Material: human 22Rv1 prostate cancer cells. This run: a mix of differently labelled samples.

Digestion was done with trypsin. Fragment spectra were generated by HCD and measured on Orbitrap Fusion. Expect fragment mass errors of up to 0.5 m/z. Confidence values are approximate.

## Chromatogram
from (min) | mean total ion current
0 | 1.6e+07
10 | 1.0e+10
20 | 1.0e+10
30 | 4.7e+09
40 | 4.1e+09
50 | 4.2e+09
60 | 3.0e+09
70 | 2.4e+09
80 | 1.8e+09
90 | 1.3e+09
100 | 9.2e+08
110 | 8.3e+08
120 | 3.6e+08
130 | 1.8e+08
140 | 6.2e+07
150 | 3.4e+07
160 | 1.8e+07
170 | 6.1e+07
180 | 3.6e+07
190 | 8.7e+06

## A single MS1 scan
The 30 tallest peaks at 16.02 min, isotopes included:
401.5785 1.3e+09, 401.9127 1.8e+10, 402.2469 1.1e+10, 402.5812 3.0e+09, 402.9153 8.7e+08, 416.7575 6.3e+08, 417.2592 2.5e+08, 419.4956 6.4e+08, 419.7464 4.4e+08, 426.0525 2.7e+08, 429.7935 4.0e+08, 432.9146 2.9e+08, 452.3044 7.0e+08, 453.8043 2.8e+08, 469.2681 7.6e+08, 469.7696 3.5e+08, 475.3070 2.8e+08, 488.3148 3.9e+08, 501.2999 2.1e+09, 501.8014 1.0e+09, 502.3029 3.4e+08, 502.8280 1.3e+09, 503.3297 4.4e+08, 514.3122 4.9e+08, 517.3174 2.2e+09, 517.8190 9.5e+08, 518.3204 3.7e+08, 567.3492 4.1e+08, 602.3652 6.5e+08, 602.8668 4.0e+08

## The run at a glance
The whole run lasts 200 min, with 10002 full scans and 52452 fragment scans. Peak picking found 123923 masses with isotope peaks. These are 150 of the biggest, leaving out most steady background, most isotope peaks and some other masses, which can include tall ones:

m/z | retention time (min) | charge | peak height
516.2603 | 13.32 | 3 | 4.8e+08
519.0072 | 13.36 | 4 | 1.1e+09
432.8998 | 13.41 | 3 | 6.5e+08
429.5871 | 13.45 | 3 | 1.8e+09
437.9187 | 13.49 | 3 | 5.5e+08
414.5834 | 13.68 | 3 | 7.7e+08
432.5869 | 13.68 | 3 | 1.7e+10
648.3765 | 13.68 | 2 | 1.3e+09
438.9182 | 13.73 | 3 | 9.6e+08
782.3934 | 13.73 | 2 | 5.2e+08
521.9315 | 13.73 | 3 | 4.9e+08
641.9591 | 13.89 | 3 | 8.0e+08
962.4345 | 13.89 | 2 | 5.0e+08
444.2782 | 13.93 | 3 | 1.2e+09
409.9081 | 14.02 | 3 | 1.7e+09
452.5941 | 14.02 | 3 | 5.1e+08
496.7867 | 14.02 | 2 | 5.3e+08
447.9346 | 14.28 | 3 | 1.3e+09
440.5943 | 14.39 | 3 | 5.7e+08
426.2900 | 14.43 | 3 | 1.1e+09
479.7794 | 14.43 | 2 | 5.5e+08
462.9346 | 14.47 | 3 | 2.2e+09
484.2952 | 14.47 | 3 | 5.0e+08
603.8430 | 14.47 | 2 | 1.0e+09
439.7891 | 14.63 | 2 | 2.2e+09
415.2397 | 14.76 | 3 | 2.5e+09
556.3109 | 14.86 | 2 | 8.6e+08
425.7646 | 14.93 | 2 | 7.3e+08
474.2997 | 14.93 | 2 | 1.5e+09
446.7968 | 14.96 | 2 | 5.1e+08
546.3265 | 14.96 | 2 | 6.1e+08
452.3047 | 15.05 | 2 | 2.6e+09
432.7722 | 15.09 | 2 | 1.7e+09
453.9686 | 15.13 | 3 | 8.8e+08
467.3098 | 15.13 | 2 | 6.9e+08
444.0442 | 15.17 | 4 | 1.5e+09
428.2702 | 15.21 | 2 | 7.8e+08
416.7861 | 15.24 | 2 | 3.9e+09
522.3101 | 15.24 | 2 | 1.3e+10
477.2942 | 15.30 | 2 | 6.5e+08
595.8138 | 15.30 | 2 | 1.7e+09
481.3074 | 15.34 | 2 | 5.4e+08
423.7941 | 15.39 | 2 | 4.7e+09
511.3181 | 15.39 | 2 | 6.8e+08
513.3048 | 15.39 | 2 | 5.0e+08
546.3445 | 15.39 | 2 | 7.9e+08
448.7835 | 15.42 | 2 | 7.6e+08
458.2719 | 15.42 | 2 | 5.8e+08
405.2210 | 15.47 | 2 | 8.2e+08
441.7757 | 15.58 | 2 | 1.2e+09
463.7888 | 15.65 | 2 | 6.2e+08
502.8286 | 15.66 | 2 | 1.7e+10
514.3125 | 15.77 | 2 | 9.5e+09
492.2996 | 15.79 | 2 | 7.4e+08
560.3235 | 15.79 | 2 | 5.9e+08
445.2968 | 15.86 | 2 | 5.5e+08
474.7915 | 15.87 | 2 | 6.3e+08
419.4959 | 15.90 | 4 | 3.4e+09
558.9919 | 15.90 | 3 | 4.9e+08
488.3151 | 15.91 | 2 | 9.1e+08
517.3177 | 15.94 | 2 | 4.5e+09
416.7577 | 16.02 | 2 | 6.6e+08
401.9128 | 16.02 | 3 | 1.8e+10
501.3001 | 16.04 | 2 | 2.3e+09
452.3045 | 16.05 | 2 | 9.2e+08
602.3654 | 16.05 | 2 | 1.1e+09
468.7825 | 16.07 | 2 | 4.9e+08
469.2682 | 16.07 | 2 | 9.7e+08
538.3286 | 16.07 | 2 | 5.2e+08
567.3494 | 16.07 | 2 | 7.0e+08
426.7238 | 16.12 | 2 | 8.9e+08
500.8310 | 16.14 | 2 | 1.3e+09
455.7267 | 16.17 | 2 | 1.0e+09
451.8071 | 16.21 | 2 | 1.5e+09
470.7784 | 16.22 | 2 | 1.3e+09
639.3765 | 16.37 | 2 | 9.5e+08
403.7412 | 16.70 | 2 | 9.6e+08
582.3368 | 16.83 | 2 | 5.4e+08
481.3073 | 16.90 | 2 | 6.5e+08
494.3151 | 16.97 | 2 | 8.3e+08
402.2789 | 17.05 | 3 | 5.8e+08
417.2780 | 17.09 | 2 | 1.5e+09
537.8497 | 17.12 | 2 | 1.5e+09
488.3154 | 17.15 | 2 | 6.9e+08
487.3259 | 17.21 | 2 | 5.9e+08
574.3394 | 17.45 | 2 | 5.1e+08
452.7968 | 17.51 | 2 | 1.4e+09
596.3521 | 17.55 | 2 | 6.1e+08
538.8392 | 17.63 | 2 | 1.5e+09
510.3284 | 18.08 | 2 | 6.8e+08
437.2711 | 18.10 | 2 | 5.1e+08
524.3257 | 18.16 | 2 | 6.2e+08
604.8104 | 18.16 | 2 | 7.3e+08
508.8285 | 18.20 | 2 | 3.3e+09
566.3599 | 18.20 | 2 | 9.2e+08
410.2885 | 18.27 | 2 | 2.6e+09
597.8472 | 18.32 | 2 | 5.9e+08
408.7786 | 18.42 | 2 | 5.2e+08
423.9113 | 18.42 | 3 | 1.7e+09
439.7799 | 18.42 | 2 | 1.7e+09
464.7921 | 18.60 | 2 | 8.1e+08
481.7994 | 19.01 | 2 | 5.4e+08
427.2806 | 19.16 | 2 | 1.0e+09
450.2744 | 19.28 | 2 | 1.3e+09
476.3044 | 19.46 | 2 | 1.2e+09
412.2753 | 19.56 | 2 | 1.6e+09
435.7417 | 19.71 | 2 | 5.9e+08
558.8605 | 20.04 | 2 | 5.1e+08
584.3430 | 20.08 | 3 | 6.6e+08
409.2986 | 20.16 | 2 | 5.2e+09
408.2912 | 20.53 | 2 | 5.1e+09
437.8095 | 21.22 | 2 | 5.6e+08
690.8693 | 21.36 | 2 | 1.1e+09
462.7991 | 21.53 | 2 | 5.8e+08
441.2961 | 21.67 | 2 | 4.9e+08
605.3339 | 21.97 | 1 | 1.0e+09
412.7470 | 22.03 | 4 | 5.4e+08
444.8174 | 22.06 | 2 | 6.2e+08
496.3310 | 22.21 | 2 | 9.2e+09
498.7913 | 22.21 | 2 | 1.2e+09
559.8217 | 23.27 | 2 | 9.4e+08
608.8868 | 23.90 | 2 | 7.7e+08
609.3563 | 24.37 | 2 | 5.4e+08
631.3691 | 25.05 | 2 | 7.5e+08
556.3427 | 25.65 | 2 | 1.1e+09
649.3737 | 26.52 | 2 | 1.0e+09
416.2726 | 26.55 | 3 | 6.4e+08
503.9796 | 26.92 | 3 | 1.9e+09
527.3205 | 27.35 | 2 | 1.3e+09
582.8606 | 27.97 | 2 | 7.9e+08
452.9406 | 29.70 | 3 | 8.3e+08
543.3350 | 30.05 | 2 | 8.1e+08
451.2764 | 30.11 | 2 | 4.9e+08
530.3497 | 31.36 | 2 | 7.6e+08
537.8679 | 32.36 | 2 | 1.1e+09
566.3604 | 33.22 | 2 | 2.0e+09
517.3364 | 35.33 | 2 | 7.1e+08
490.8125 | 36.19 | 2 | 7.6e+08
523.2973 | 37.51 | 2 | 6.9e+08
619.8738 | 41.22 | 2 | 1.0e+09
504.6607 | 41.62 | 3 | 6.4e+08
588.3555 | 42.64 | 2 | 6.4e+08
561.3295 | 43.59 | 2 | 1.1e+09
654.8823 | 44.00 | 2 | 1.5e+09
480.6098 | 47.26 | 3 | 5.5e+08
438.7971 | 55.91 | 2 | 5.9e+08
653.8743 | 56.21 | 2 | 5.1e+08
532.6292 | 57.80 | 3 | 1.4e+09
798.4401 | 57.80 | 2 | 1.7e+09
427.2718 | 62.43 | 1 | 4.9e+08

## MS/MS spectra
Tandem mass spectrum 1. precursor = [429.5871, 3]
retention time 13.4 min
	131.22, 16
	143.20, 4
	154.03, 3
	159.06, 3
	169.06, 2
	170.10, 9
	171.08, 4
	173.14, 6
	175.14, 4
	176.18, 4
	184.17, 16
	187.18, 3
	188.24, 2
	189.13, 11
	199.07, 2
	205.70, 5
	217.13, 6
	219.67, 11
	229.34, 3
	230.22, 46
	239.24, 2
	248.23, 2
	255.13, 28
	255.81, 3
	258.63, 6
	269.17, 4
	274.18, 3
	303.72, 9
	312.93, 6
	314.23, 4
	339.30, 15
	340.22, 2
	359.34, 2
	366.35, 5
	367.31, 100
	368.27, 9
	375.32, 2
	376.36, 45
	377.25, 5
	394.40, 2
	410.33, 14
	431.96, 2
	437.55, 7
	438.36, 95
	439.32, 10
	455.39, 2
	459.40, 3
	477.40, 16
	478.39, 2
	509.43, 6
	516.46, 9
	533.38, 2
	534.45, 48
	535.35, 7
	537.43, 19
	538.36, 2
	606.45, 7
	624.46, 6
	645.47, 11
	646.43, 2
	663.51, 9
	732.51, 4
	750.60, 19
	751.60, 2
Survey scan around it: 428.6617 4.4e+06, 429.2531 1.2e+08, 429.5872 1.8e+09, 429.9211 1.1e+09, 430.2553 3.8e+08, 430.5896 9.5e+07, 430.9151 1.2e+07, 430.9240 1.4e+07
Explained peaks: 367.31 [b1]; 438.36 [b2]; 534.45 [y3]; 376.36 [y1]; 537.43 [b3]; 750.60 [y5]; 184.17 [b1(2+)]; 477.40 [y2]; 339.30 [a1]; 410.33 [a2]; 219.67 [b2(2+)]; 645.47 [y4-H2O]; 439.32 [b2 isotope]; 663.51 [y4]; 303.72 [b4-H2O(2+)]; 368.27 [b1 isotope]; 516.46 [y3-H2O]; 606.45 [b4-H2O]; 535.35 [y3 isotope]; 509.43 [a3]; 624.46 [b4]; 312.93 [b4(2+)]; 732.51 [y5-H2O]; 459.40 [y2-H2O]; 478.39 [y2 isotope]; 751.60 [y5 isotope]; 646.43 [y4-H2O isotope]; 538.36 [b3 isotope]
Possible sequences:
1) [TMT6plex]-HAVSEGTK[TMT6plex] (almost certain, 99%)
From: Histone H2B type 3-B (H2BC26, Q8N257) (or a close relative)

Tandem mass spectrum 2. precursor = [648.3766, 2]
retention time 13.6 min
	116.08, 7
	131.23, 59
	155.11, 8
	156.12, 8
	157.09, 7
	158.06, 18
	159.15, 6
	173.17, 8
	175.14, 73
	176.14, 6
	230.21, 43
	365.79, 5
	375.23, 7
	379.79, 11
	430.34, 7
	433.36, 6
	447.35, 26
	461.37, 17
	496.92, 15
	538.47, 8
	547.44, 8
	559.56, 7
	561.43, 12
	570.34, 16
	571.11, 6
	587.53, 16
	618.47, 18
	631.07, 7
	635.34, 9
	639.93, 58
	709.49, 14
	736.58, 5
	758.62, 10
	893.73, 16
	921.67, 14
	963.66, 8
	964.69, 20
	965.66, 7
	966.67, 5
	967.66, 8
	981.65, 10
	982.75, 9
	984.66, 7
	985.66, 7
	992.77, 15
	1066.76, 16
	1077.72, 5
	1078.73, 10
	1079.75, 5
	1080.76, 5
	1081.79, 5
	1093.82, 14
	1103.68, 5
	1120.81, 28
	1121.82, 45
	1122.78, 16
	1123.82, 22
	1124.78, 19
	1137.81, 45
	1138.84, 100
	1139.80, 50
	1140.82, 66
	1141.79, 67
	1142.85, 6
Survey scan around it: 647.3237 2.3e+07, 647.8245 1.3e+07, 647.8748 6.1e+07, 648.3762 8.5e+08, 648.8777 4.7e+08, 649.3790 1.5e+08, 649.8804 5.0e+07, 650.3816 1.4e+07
Explained peaks: 175.14 [y1]; 1121.82 [b6]; 964.69 [a5]; 158.06 [y1-NH3]; 461.37 [b4(2+)]; 893.73 [a4]; 587.53 [b1]; 1122.78 [b6 isotope]; 992.77 [b5]; 496.92 [b5(2+)]; 1093.82 [a6]; 709.49 [y6]; 921.67 [b4]; 561.43 [b6(2+)]; 758.62 [b3]; 635.34 [y5-NH3]; 538.47 [y4]; 375.23 [y3]; 559.56 [a1]; 1103.68 [b6-H2O]
Possible sequences:
1) [TMT6plex]-K[TMT6plex]GNYAER (highly likely, 95%)
From: Histone H2A type 1-C (H2AC6, Q93077) (or a close relative)

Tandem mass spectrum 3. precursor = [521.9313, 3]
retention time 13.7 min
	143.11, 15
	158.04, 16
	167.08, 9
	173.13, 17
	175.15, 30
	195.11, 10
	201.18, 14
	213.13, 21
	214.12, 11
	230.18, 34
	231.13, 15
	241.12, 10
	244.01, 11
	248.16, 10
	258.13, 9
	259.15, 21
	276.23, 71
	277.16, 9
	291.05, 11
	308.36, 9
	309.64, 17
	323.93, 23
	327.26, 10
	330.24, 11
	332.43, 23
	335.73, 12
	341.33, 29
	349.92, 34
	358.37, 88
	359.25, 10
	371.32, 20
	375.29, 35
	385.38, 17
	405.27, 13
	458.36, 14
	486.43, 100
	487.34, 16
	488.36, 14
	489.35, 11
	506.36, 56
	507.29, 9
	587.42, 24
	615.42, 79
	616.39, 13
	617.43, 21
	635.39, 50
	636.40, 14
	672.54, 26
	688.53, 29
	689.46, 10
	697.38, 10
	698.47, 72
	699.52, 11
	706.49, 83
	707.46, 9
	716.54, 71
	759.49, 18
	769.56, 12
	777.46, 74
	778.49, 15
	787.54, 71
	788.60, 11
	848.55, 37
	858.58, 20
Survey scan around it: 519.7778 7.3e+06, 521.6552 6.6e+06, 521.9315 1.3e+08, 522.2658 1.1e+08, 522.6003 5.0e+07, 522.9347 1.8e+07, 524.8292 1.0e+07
Explained peaks: 486.43 [b2]; 358.37 [b1]; 706.49 [y6]; 615.42 [b3]; 777.46 [y7]; 698.47 [b4-H2O]; 787.54 [b5]; 276.23 [y2]; 716.54 [b4]; 506.36 [y4]; 635.39 [y5]; 848.55 [y8]; 175.15 [y1]; 688.53 [a4]; 587.42 [a3]; 617.43 [y5-H2O]; 858.58 [b6]; 759.49 [a5 or y7-H2O]; 487.34 [b2 isotope]; 778.49 [y7 isotope]; 636.40 [y5 isotope]; 458.36 [a2]; 405.27 [y3]; 616.39 [b3 isotope]; 769.56 [b5-H2O]; 788.60 [b5 isotope]; 699.52 [b4-H2O isotope]; 359.25 [b1 isotope]; 507.29 [y4 isotope]; 707.46 [y6 isotope]
Possible sequences:
1) [TMT6plex]-QQETAAAETETR (almost certain, 99%)
From: Neurosecretory protein VGF (VGF, O15240)

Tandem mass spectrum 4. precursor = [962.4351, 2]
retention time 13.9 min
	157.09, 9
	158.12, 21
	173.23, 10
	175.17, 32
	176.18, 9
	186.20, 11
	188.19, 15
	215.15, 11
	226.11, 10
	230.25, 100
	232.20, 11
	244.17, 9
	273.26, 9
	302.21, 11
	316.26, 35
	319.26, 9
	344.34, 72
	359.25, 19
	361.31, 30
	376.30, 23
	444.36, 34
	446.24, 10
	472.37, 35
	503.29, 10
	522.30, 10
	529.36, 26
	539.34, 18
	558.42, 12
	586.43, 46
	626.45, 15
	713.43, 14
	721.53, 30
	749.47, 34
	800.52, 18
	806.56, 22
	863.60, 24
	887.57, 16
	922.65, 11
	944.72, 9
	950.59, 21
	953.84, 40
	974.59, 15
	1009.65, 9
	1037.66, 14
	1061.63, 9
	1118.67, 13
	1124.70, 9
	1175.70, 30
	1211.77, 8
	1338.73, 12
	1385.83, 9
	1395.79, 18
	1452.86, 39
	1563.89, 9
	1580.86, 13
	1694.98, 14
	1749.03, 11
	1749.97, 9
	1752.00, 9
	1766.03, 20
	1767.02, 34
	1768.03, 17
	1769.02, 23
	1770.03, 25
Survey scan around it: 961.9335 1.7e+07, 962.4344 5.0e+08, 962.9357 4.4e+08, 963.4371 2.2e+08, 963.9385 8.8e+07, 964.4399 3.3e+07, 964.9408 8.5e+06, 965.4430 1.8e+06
Explained peaks: 344.34 [b1]; 586.43 [b4]; 953.84 [precursor-H2O(2+)]; 1452.86 [y16]; 472.37 [b2]; 316.26 [a1]; 444.36 [a2]; 749.47 [b5]; 175.17 [y1]; 721.53 [a5]; 1175.70 [y13]; 529.36 [b3]; 863.60 [b7]; 376.30 [y4]; 806.56 [b6]; 158.12 [y1-NH3]; 950.59 [b8]; 359.25 [y4-NH3]; 800.52 [y8]; 539.34 [y5]; 1395.79 [y15]; 887.57 [y9]; 626.45 [y6]; 974.59 [y10]; 713.43 [y7]; 1037.66 [b9]; 1580.86 [y17]; 1118.67 [y12]; 1338.73 [y14]; 558.42 [a4]; 302.21 [y3-NH3]; 215.15 [y2-NH3]; 232.20 [y2]; 922.65 [a8]; 522.30 [y5-NH3 or y11-H2O(2+)]; 1061.63 [y11]; 1385.83 [b13]; 319.26 [y3]; 1124.70 [b10]; 1211.77 [b11]
Possible sequences:
1) [TMT6plex]-NQGGYGGSSSSSSYGSGR (almost certain, 99%)
From: Heterogeneous nuclear ribonucleoprotein A1 (HNRNPA1, P09651) (or a close relative)

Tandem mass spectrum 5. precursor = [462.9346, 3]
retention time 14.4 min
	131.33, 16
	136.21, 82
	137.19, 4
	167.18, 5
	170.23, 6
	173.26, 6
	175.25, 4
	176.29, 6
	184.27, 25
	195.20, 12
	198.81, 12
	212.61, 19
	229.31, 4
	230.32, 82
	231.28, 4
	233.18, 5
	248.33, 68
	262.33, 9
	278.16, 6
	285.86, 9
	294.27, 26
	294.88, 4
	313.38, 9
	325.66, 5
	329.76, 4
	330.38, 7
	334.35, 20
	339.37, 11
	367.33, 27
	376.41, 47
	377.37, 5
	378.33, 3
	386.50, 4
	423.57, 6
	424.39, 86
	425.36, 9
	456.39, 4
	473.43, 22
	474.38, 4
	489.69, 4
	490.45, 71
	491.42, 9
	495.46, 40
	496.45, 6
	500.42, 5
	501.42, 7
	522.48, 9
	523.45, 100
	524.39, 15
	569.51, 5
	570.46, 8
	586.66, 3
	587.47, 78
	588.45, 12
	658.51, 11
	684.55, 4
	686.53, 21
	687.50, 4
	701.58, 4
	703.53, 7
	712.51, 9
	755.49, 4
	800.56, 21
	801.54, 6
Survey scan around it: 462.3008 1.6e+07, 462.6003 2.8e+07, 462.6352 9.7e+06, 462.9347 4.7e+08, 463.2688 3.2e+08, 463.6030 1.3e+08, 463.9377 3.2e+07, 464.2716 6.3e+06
Explained peaks: 523.45 [b3]; 424.39 [b2]; 136.21 [imm(Y)]; 587.47 [y3]; 490.45 [y2]; 376.41 [y1]; 495.46 [a3]; 367.33 [b1]; 294.27 [y3(2+)]; 184.27 [b1(2+)]; 473.43 [y2-NH3]; 800.56 [b5]; 686.53 [b4]; 524.39 [b3 isotope]; 588.45 [y3 isotope]; 339.37 [a1]; 425.36 [b2 isotope]; 491.42 [y2 isotope]; 262.33 [b3(2+)]; 570.46 [y3-NH3]; 801.54 [b5 isotope]; 377.37 [y1 isotope]; 569.51 [y3-H2O]; 684.55 [y4-NH3]; 701.58 [y4]; 687.50 [b4 isotope]; 474.38 [y2-NH3 isotope]
Possible sequences:
1) [TMT6plex]-HGVYNPNK[TMT6plex] (almost certain, 99%)
From: Malate dehydrogenase, mitochondrial (MDH2, P40926)

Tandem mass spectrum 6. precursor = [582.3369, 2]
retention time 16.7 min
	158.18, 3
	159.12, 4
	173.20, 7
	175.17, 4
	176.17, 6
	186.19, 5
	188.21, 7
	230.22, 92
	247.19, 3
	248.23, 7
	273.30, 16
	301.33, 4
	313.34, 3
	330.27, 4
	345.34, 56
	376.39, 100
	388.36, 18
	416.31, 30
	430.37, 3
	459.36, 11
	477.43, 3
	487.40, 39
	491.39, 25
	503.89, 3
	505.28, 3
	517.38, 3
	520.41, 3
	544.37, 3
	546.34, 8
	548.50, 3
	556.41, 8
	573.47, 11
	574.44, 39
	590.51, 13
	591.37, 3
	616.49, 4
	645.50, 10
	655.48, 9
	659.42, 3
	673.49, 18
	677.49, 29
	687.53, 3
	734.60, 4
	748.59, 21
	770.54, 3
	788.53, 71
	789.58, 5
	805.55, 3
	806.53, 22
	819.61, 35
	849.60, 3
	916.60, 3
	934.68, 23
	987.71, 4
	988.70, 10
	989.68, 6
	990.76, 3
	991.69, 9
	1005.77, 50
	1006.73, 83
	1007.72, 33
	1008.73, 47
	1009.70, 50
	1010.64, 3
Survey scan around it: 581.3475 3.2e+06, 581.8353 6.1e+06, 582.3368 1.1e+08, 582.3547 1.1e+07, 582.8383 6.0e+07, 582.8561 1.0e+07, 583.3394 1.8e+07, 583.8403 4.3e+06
Explained peaks: 376.39 [y1]; 788.53 [b6]; 345.34 [b1]; 487.40 [b3]; 574.44 [b4]; 819.61 [y6]; 416.31 [b2]; 677.49 [y4]; 491.39 [y2]; 748.59 [y5]; 673.49 [b5]; 388.36 [a2]; 590.51 [y3]; 459.36 [a3]; 645.50 [a5]; 655.48 [b5-H2O]; 556.41 [b4-H2O]; 789.58 [b6 isotope]; 770.54 [b6-H2O]; 591.37 [y3 isotope]; 659.42 [y4-H2O]
Possible sequences:
1) [TMT6plex]-DAASVDK[TMT6plex] (almost certain, 99%)
From: Heterogeneous nuclear ribonucleoprotein D-like (HNRNPDL, O14979)

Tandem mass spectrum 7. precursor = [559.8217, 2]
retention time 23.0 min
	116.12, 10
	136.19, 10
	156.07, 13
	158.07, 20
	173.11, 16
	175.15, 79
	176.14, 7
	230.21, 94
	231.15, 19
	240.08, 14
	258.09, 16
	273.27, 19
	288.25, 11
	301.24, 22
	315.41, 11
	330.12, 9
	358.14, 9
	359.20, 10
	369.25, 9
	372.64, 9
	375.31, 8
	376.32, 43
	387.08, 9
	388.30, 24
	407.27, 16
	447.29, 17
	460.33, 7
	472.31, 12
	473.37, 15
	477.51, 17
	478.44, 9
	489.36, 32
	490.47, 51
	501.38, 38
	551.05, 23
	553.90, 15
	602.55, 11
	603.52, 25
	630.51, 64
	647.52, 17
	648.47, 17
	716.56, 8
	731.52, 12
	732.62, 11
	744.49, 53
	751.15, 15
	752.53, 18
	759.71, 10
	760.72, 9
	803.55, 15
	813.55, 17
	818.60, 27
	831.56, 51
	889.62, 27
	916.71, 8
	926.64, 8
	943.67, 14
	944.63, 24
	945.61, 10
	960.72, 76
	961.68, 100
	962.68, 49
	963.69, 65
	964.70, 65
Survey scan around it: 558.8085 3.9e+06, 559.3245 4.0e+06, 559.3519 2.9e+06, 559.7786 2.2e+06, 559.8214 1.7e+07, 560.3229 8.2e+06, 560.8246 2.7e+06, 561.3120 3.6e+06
Explained peaks: 175.15 [y1]; 630.51 [b4]; 744.49 [b5]; 831.56 [b6]; 501.38 [b3]; 489.36 [y4]; 818.60 [y7]; 388.30 [b2]; 944.63 [b7]; 551.05 [precursor-H2O(2+)]; 301.24 [b1]; 273.27 [a1]; 813.55 [b6-H2O]; 803.55 [a6]; 473.37 [a3]; 472.31 [y4-NH3]; 731.52 [y6]; 288.25 [y2]; 945.61 [b7 isotope]; 926.64 [b7-H2O]; 716.56 [a5]; 375.31 [y3]
Possible sequences:
1) [TMT6plex]-ASLENSLR (almost certain, 99%)
From: Keratin, type I cytoskeletal 18 (KRT18, P05783) (or a close relative)

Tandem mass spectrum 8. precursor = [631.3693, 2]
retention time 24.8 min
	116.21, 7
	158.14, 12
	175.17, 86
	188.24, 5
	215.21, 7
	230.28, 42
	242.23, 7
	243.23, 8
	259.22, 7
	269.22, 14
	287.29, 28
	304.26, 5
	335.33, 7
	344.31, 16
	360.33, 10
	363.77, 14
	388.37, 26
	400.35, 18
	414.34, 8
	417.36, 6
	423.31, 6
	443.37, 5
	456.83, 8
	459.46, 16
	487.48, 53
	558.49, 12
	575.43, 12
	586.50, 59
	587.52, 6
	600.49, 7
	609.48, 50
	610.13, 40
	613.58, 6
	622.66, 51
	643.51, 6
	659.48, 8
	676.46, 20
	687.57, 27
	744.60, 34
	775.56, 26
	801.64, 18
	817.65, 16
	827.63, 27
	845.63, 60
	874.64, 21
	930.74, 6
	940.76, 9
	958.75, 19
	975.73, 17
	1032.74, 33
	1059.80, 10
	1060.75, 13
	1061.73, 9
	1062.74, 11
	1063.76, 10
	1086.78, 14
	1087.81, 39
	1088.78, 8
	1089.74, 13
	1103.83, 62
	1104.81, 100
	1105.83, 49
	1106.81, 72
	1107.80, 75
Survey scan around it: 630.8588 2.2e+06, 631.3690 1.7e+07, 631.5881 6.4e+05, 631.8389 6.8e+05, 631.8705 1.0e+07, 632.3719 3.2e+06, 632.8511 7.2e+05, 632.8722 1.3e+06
Explained peaks: 175.17 [y1]; 845.63 [b7]; 586.50 [b4]; 487.48 [b3]; 622.66 [precursor-H2O(2+)]; 1087.81 [b9]; 744.60 [b6]; 287.29 [b1]; 687.57 [b5]; 827.63 [b7-H2O]; 388.37 [b2]; 775.56 [y7]; 874.64 [y8]; 676.46 [y6]; 958.75 [b8]; 400.35 [y3-NH3]; 975.73 [y9]; 817.65 [a7]; 459.46 [a3]; 158.14 [y1-NH3]; 575.43 [y5]; 558.49 [a4]; 1059.80 [a9]; 360.33 [a2]; 940.76 [b8-H2O]; 1088.78 [b9 isotope]; 659.48 [y6-NH3]; 259.22 [a1]; 587.52 [b4 isotope]; 930.74 [a8]; 417.36 [y3]; 304.26 [y2]
Possible sequences:
1) [TMT6plex]-GTVVTGTLER (almost certain, 99%)
From: Elongation factor Tu, mitochondrial (TUFM, P49411)

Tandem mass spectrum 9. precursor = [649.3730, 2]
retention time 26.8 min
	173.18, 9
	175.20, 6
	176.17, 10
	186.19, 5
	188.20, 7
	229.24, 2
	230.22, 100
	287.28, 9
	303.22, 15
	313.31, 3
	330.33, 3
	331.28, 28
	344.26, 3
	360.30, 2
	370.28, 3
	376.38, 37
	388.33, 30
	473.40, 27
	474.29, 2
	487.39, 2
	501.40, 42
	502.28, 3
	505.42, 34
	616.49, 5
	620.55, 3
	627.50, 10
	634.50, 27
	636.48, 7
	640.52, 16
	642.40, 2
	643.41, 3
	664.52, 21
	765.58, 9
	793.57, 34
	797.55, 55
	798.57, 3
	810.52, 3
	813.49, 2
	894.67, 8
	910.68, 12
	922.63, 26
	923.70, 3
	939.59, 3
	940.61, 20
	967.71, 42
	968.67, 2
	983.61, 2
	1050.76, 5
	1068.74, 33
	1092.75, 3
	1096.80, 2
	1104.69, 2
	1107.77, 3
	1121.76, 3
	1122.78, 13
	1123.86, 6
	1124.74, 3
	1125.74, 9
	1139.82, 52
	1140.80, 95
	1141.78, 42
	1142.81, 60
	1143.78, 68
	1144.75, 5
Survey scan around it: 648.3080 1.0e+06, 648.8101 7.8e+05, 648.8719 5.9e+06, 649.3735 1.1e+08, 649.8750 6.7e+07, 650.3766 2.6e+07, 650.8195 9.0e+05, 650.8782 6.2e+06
Explained peaks: 797.55 [y4]; 967.71 [y6]; 501.40 [b3]; 376.38 [y1]; 505.42 [y2]; 793.57 [b5]; 388.33 [b2]; 331.28 [b1]; 473.40 [a3]; 634.50 [y3]; 922.63 [b6]; 664.52 [b4]; 640.52 [precursor-H2O(2+)]; 303.22 [a1]; 910.68 [y5]; 765.58 [a5]; 894.67 [a6]; 636.48 [a4]; 616.49 [y3-H2O]; 798.57 [y4 isotope]; 502.28 [b3 isotope]; 370.28 [b2-H2O]; 923.70 [b6 isotope]; 487.39 [y2-H2O]; 968.67 [y6 isotope]; 360.30 [a2]
Possible sequences:
1) [TMT6plex]-TGIYEEK[TMT6plex] (almost certain, 99%)
From: Calnexin (CANX, P27824)

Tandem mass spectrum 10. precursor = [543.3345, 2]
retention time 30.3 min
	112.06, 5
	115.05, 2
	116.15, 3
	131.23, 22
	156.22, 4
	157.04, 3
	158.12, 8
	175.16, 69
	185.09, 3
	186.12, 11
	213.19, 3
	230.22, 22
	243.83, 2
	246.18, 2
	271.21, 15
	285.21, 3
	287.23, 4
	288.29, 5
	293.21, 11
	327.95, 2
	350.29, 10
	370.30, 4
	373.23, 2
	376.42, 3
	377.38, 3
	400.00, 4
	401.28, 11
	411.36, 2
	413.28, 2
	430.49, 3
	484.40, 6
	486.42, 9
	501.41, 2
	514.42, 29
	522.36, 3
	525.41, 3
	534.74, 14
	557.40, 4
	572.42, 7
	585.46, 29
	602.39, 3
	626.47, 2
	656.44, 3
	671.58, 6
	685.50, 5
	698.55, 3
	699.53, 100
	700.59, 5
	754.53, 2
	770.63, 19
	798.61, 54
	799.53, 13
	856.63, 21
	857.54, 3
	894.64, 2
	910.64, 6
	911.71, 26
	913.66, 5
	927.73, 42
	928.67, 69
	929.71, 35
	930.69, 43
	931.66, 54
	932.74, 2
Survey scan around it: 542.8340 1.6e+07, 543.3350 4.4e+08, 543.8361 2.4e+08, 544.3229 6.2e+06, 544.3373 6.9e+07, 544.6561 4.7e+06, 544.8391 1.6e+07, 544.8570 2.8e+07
Explained peaks: 699.53 [b5]; 175.16 [y1]; 798.61 [b6]; 585.46 [b4]; 514.42 [b3]; 911.71 [b7]; 271.21 [y2-NH3]; 534.74 [precursor-H2O(2+)]; 799.53 [y7]; 401.28 [b2]; 486.42 [a3]; 158.12 [y1-NH3]; 572.42 [y5]; 484.40 [y4-NH3]; 700.59 [b5 isotope]; 685.50 [y6]; 288.29 [y2]; 287.23 [b1]; 370.30 [y3-NH3]; 557.40 [a4]; 501.41 [y4]; 373.23 [a2]; 894.64 [b7-NH3]
Possible sequences:
1) [TMT6plex]-GNLANVIR (almost certain, 99%)
From: ADP/ATP translocase 3 (SLC25A6, P12236) (or a close relative)

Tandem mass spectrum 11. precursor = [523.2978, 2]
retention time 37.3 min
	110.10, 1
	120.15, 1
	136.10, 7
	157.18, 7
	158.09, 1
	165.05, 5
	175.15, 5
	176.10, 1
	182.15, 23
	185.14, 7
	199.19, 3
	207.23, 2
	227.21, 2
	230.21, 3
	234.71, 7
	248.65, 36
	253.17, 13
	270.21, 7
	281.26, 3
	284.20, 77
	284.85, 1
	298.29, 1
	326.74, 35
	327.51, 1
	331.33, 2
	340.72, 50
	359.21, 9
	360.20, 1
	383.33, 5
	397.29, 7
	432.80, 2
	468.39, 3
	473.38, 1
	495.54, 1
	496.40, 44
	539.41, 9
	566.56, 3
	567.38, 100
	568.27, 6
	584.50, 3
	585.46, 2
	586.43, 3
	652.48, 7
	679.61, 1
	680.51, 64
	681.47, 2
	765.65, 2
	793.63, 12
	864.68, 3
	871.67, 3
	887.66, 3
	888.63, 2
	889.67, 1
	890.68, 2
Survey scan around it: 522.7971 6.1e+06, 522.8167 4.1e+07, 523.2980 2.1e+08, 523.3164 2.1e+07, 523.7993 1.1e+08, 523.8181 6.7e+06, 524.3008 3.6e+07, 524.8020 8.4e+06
Explained peaks: 567.38 [b3]; 680.51 [b4]; 340.72 [b4(2+)]; 496.40 [b2]; 182.15 [y1]; 253.17 [y2]; 793.63 [b5]; 539.41 [a3]; 359.21 [b1]; 136.10 [imm(Y)]; 652.48 [a4]; 568.27 [b3 isotope]; 864.68 [b6]; 468.39 [a2]; 331.33 [a1]; 681.47 [b4 isotope]; 765.65 [a5]; 360.20 [b1 isotope]
Possible sequences:
1) [TMT6plex]-EHALLAY (almost certain, 99%)
From: Elongation factor 1-alpha 1 (EEF1A1, P68104) (or a close relative)

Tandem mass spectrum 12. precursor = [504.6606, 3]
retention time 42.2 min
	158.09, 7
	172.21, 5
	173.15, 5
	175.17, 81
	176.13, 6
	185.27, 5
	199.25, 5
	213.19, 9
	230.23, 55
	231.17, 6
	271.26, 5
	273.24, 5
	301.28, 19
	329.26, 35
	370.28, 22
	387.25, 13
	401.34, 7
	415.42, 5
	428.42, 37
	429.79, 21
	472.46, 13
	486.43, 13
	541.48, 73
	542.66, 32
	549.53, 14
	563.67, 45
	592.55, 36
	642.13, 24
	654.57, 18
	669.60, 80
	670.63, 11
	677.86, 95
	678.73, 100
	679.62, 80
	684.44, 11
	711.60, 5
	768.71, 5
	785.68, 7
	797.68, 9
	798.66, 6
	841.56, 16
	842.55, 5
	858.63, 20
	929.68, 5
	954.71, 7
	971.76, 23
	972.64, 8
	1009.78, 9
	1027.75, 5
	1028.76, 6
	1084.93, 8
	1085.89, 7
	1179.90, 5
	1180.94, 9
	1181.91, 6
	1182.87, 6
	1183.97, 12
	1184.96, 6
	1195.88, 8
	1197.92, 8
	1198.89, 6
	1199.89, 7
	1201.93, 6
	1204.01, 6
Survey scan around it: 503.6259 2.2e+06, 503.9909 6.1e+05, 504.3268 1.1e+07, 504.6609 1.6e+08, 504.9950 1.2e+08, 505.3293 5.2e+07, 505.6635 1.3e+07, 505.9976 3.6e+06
Explained peaks: 175.17 [y1]; 669.60 [b9(2+)]; 541.48 [b3]; 563.67 [b7(2+)]; 428.42 [b2]; 592.55 [y9(2+)]; 329.26 [b1]; 542.66 [b3 isotope]; 971.76 [y7]; 370.28 [y3-NH3]; 429.79 [y6(2+)]; 858.63 [y6]; 301.28 [a1]; 654.57 [b4]; 841.56 [y6-NH3]; 486.43 [y7(2+)]; 387.25 [y3]; 972.64 [y7 isotope]; 158.09 [y1-NH3]; 401.34 [y5(2+)]; 768.71 [b6]; 711.60 [b5]; 842.55 [y6-NH3 isotope]; 273.24 [y2-NH3]
Possible sequences:
1) [TMT6plex]-VVLIGGK[TMT6plex]PDR (almost certain, 99%)
From: Heterogeneous nuclear ribonucleoprotein K (HNRNPK, P61978)

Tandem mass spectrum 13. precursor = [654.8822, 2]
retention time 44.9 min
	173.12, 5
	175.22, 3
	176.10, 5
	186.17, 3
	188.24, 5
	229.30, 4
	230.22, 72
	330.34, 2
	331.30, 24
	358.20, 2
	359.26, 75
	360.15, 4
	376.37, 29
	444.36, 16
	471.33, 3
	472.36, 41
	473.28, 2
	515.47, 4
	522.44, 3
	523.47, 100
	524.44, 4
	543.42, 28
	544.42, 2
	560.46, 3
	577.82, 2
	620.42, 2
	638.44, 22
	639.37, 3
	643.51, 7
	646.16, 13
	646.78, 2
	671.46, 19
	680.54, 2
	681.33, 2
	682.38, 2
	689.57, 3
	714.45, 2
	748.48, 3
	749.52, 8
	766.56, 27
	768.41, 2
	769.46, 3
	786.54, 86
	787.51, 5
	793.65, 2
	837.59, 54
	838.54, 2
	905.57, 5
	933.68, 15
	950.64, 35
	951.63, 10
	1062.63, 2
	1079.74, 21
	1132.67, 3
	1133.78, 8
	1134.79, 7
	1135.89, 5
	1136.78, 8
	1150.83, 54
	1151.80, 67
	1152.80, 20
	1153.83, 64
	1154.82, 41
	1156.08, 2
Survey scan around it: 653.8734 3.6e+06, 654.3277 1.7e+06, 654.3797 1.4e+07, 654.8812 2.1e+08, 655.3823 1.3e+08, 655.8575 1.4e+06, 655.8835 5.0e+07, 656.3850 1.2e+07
Explained peaks: 523.47 [y2]; 786.54 [b5]; 359.26 [b1]; 837.59 [y5]; 472.36 [b2]; 950.64 [y6]; 376.37 [y1]; 543.42 [b3]; 766.56 [y4]; 331.30 [a1]; 638.44 [y3]; 671.46 [b4]; 444.36 [a2]; 933.68 [b6 or y6-NH3]; 646.16 [precursor-H2O(2+)]; 951.63 [y6 isotope]; 749.52 [y4-NH3]; 643.51 [a4]; 905.57 [a6]; 787.51 [b5 isotope]; 515.47 [a3]; 360.15 [b1 isotope]; 524.44 [y2 isotope]; 639.37 [y3 isotope]; 769.46 [b5-NH3]; 748.48 [y4-H2O]; 620.42 [y3-H2O]; 838.54 [y5 isotope]; 473.28 [b2 isotope]; 544.42 [b3 isotope]; 768.41 [b5-H2O]
Possible sequences:
1) [TMT6plex]-EIAQDFK[TMT6plex] (almost certain, 99%)
From: Histone H3.3 (H3-3A, P84243) (or a close relative)

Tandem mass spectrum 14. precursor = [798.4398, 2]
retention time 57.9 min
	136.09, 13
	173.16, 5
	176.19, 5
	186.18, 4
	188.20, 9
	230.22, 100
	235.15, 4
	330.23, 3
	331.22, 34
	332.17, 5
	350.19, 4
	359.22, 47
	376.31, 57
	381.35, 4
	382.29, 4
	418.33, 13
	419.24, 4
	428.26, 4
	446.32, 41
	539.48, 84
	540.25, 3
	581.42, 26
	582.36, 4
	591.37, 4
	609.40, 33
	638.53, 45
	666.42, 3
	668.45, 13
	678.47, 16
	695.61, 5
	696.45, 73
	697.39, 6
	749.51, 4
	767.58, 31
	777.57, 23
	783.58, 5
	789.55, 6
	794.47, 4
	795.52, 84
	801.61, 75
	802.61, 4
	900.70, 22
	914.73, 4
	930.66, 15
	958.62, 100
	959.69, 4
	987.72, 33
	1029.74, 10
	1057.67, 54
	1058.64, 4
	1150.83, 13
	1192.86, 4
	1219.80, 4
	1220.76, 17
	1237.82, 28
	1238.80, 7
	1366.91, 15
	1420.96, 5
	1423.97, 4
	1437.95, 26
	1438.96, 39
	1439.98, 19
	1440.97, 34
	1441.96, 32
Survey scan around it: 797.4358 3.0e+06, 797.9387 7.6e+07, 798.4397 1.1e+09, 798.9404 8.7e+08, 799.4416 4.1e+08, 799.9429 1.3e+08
Explained peaks: 958.62 [b6]; 795.52 [b5]; 539.48 [y2]; 801.61 [y4]; 696.45 [b4]; 376.31 [y1]; 1057.67 [b7]; 359.22 [b1]; 638.53 [y3]; 446.32 [b2]; 331.22 [a1]; 609.40 [b3]; 987.72 [y6]; 1237.82 [y8]; 581.42 [a3]; 777.57 [b5-H2O]; 900.70 [y5]; 1220.76 [b8]; 678.47 [b4-H2O]; 930.66 [a6]; 1150.83 [y7]; 136.09 [imm(Y)]; 418.33 [a2]; 668.45 [a4]; 1029.74 [a7]; 1238.80 [y8 isotope]; 789.55 [precursor-H2O(2+)]; 697.39 [b4 isotope]; 783.58 [y4-H2O]; 1219.80 [y8-H2O]; 959.69 [b6 isotope]; 591.37 [b3-H2O]; 428.26 [b2-H2O]; 1058.64 [b7 isotope]; 802.61 [y4 isotope]
Possible sequences:
1) [TMT6plex]-ESYSVYVYK[TMT6plex] (almost certain, 99%)
From: Histone H2B type 1-D (H2BC5, P58876) (or a close relative)

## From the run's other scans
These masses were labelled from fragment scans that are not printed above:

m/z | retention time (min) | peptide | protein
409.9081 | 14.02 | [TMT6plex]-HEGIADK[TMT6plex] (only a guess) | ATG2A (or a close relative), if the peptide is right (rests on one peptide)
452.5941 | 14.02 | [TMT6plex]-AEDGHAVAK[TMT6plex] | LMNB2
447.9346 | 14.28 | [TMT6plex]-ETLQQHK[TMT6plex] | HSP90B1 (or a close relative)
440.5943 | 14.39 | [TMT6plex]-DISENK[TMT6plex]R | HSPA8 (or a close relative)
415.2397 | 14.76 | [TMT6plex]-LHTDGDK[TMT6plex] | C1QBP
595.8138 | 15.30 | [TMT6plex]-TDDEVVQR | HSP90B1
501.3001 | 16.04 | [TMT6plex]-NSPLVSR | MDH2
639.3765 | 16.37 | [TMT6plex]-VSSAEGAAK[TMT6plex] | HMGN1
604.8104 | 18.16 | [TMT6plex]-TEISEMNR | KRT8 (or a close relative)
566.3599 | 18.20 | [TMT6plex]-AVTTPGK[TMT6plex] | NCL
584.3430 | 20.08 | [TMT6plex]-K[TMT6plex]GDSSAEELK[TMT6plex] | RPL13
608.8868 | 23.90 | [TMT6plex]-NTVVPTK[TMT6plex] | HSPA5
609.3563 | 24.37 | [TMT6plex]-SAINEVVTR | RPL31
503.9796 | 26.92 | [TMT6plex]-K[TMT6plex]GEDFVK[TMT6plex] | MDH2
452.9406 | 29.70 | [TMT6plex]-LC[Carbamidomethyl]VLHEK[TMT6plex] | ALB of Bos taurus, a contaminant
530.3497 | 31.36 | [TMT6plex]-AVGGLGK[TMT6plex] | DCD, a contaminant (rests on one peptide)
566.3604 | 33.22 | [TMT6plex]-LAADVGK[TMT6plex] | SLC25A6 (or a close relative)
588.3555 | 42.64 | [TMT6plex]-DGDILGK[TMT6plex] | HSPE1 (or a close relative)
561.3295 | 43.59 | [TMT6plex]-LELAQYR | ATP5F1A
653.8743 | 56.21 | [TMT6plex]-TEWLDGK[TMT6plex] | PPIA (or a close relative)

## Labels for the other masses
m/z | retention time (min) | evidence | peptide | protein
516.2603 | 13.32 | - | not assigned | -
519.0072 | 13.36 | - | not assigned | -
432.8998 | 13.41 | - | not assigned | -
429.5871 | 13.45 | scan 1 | [TMT6plex]-HAVSEGTK[TMT6plex] | H2BC26 (or a close relative)
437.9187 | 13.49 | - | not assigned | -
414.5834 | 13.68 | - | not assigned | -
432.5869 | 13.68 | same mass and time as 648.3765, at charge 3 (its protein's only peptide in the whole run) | [TMT6plex]-K[TMT6plex]GNYAER | H2AC6 (or a close relative) (rests on one peptide)
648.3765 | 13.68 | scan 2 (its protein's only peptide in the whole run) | [TMT6plex]-K[TMT6plex]GNYAER | H2AC6 (or a close relative) (rests on one peptide)
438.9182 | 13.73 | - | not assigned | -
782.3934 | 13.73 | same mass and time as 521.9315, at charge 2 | [TMT6plex]-QQETAAAETETR | VGF
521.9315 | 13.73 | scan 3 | [TMT6plex]-QQETAAAETETR | VGF
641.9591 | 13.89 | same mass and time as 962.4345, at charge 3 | [TMT6plex]-NQGGYGGSSSSSSYGSGR | HNRNPA1 (or a close relative)
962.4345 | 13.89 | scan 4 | [TMT6plex]-NQGGYGGSSSSSSYGSGR | HNRNPA1 (or a close relative)
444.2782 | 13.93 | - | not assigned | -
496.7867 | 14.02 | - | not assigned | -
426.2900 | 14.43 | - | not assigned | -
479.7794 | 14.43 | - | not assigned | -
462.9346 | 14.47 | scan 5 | [TMT6plex]-HGVYNPNK[TMT6plex] | MDH2
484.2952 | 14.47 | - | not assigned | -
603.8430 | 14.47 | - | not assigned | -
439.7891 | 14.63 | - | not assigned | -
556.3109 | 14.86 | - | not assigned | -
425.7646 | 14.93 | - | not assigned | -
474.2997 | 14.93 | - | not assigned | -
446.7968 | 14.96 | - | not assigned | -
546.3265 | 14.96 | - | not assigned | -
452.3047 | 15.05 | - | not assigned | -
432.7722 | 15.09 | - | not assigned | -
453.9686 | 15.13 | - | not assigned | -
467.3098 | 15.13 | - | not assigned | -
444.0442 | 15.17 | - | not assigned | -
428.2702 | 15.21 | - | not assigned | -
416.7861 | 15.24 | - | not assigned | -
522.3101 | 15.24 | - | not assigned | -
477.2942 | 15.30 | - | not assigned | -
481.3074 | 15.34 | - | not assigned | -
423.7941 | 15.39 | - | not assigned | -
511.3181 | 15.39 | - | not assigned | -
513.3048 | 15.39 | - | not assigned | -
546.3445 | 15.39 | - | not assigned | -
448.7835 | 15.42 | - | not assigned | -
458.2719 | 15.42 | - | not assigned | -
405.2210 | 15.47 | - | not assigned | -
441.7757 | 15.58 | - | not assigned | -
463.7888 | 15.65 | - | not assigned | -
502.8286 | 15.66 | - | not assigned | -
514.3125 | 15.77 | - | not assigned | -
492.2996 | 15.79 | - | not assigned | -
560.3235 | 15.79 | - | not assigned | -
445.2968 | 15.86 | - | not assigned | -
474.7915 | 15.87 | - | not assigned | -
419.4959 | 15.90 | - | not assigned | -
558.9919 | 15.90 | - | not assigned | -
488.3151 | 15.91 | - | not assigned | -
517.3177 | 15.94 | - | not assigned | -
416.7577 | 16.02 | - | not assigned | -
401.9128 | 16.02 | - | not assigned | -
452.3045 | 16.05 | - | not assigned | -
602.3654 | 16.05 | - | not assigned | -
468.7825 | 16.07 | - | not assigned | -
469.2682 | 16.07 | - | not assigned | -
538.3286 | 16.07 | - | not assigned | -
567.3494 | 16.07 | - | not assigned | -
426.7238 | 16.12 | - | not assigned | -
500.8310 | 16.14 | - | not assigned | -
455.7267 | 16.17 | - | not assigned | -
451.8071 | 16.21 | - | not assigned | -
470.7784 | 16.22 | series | likely a PEG-type polymer or detergent, one of a series 44.026 Da apart in neutral mass | -
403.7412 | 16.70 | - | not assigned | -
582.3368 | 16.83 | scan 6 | [TMT6plex]-DAASVDK[TMT6plex] | HNRNPDL
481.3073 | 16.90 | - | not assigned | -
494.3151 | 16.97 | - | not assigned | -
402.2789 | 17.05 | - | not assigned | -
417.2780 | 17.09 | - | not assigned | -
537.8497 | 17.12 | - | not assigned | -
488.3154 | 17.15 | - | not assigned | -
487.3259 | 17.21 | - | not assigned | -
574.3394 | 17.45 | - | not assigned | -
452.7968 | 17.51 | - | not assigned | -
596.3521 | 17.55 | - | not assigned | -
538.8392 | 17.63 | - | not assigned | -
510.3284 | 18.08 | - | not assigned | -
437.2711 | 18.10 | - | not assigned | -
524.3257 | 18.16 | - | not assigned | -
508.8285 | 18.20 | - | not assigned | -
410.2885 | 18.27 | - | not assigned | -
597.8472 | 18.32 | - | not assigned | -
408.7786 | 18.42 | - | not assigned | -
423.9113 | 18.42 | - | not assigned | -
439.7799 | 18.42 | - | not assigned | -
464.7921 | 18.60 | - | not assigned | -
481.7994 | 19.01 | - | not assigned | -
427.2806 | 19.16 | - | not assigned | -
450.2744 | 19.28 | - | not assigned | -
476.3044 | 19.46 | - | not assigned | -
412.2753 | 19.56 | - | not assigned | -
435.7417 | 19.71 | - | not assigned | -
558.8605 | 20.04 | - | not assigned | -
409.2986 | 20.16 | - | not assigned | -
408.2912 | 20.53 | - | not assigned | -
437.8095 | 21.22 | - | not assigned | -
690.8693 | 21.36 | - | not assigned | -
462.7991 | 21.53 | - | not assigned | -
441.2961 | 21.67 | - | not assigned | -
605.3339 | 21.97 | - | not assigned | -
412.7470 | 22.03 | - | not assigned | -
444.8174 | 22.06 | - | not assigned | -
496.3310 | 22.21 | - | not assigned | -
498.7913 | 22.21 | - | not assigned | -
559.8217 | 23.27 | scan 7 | [TMT6plex]-ASLENSLR | KRT18 (or a close relative)
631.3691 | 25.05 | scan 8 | [TMT6plex]-GTVVTGTLER | TUFM
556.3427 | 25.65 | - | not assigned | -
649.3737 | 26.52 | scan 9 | [TMT6plex]-TGIYEEK[TMT6plex] | CANX
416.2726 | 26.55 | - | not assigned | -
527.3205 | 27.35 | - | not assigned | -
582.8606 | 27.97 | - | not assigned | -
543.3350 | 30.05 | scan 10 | [TMT6plex]-GNLANVIR | SLC25A6 (or a close relative)
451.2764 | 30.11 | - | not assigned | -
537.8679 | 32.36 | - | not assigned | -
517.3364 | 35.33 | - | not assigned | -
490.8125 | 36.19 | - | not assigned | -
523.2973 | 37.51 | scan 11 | [TMT6plex]-EHALLAY | EEF1A1 (or a close relative)
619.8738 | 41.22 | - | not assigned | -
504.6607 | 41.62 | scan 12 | [TMT6plex]-VVLIGGK[TMT6plex]PDR | HNRNPK
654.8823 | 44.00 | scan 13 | [TMT6plex]-EIAQDFK[TMT6plex] | H3-3A (or a close relative)
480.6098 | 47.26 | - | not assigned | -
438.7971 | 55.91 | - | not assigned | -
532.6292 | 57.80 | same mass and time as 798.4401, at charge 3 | [TMT6plex]-ESYSVYVYK[TMT6plex] | H2BC5 (or a close relative)
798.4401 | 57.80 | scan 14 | [TMT6plex]-ESYSVYVYK[TMT6plex] | H2BC5 (or a close relative)
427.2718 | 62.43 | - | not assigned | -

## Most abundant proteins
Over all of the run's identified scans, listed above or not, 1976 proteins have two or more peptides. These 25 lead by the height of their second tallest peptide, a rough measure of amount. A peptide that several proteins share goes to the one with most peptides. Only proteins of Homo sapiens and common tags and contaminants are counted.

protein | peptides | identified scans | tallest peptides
Malate dehydrogenase, mitochondrial (MDH2, P40926) | 11 | 29 | 2.3e+09 2.2e+09 1.9e+09
Endoplasmin (HSP90B1, P14625) | 20 | 132 | 1.7e+09 1.3e+09 3.9e+08
ATP synthase F(1) complex subunit alpha, mitochondrial (ATP5F1A, P25705) | 16 | 35 | 1.4e+09 1.1e+09 2.4e+08
Calnexin (CANX, P27824) | 10 | 53 | 1.2e+09 1.0e+09 3.5e+08
ADP/ATP translocase 3 (SLC25A6, P12236) | 11 | 26 | 2.0e+09 8.1e+08 3.8e+08
Histone H3.3 (H3-3A, P84243) (or a close relative) | 3 | 16 | 1.5e+09 7.0e+08 1.3e+07
Keratin, type I cytoskeletal 18 (KRT18, P05783) | 10 | 18 | 9.4e+08 5.3e+08 3.4e+08
Endoplasmic reticulum chaperone BiP (HSPA5, P11021) | 13 | 59 | 7.7e+08 4.1e+08 2.5e+08
Nucleolin (NCL, P19338) | 15 | 68 | 9.2e+08 4.0e+08 4.0e+08
Small ribosomal subunit protein uS12 (RPS23, P62266) | 2 | 2 | 4.9e+08 4.0e+08
Histone H1.4 (H1-4, P10412) | 5 | 19 | 1.1e+10 3.8e+08 1.4e+08
10 kDa heat shock protein, mitochondrial (HSPE1, P61604) | 6 | 24 | 6.4e+08 3.5e+08 2.1e+08
Heterogeneous nuclear ribonucleoproteins C1/C2 (HNRNPC, P07910) | 6 | 41 | 4.7e+08 3.3e+08 1.5e+08
Galectin-1 (LGALS1, P09382) | 4 | 14 | 4.8e+08 2.7e+08 2.3e+08
Heat shock cognate 71 kDa protein (HSPA8, P11142) | 13 | 39 | 5.7e+08 2.6e+08 5.3e+07
Serine/arginine-rich splicing factor 6 (SRSF6, Q13247) | 3 | 5 | 4.3e+08 2.6e+08 9.0e+06
60 kDa heat shock protein, mitochondrial (HSPD1, P10809) | 19 | 108 | 2.9e+08 2.5e+08 7.6e+07
Heterogeneous nuclear ribonucleoprotein D-like (HNRNPDL, O14979) | 4 | 11 | 5.4e+08 2.5e+08 1.5e+06
Heat shock protein HSP 90-alpha (HSP90AA1, P07900) | 15 | 40 | 2.9e+08 2.4e+08 2.3e+08
Complement component 1 Q subcomponent-binding protein, mitochondrial (C1QBP, Q07021) | 6 | 23 | 2.5e+09 2.4e+08 3.2e+07
Serine/arginine-rich splicing factor 3 (SRSF3, P84103) | 2 | 10 | 5.2e+08 2.4e+08
Histone H2B type 3-B (H2BC26, Q8N257) (or a close relative) | 8 | 39 | 1.8e+09 2.2e+08 3.9e+07
Albumin (ALB, P02769, Bos taurus), a common contaminant | 13 | 35 | 8.3e+08 2.2e+08 1.5e+08
14-3-3 protein sigma (SFN, P31947) | 2 | 2 | 2.3e+08 2.2e+08
Heterogeneous nuclear ribonucleoprotein M (HNRNPM, P52272) | 18 | 48 | 3.3e+08 2.1e+08 1.9e+08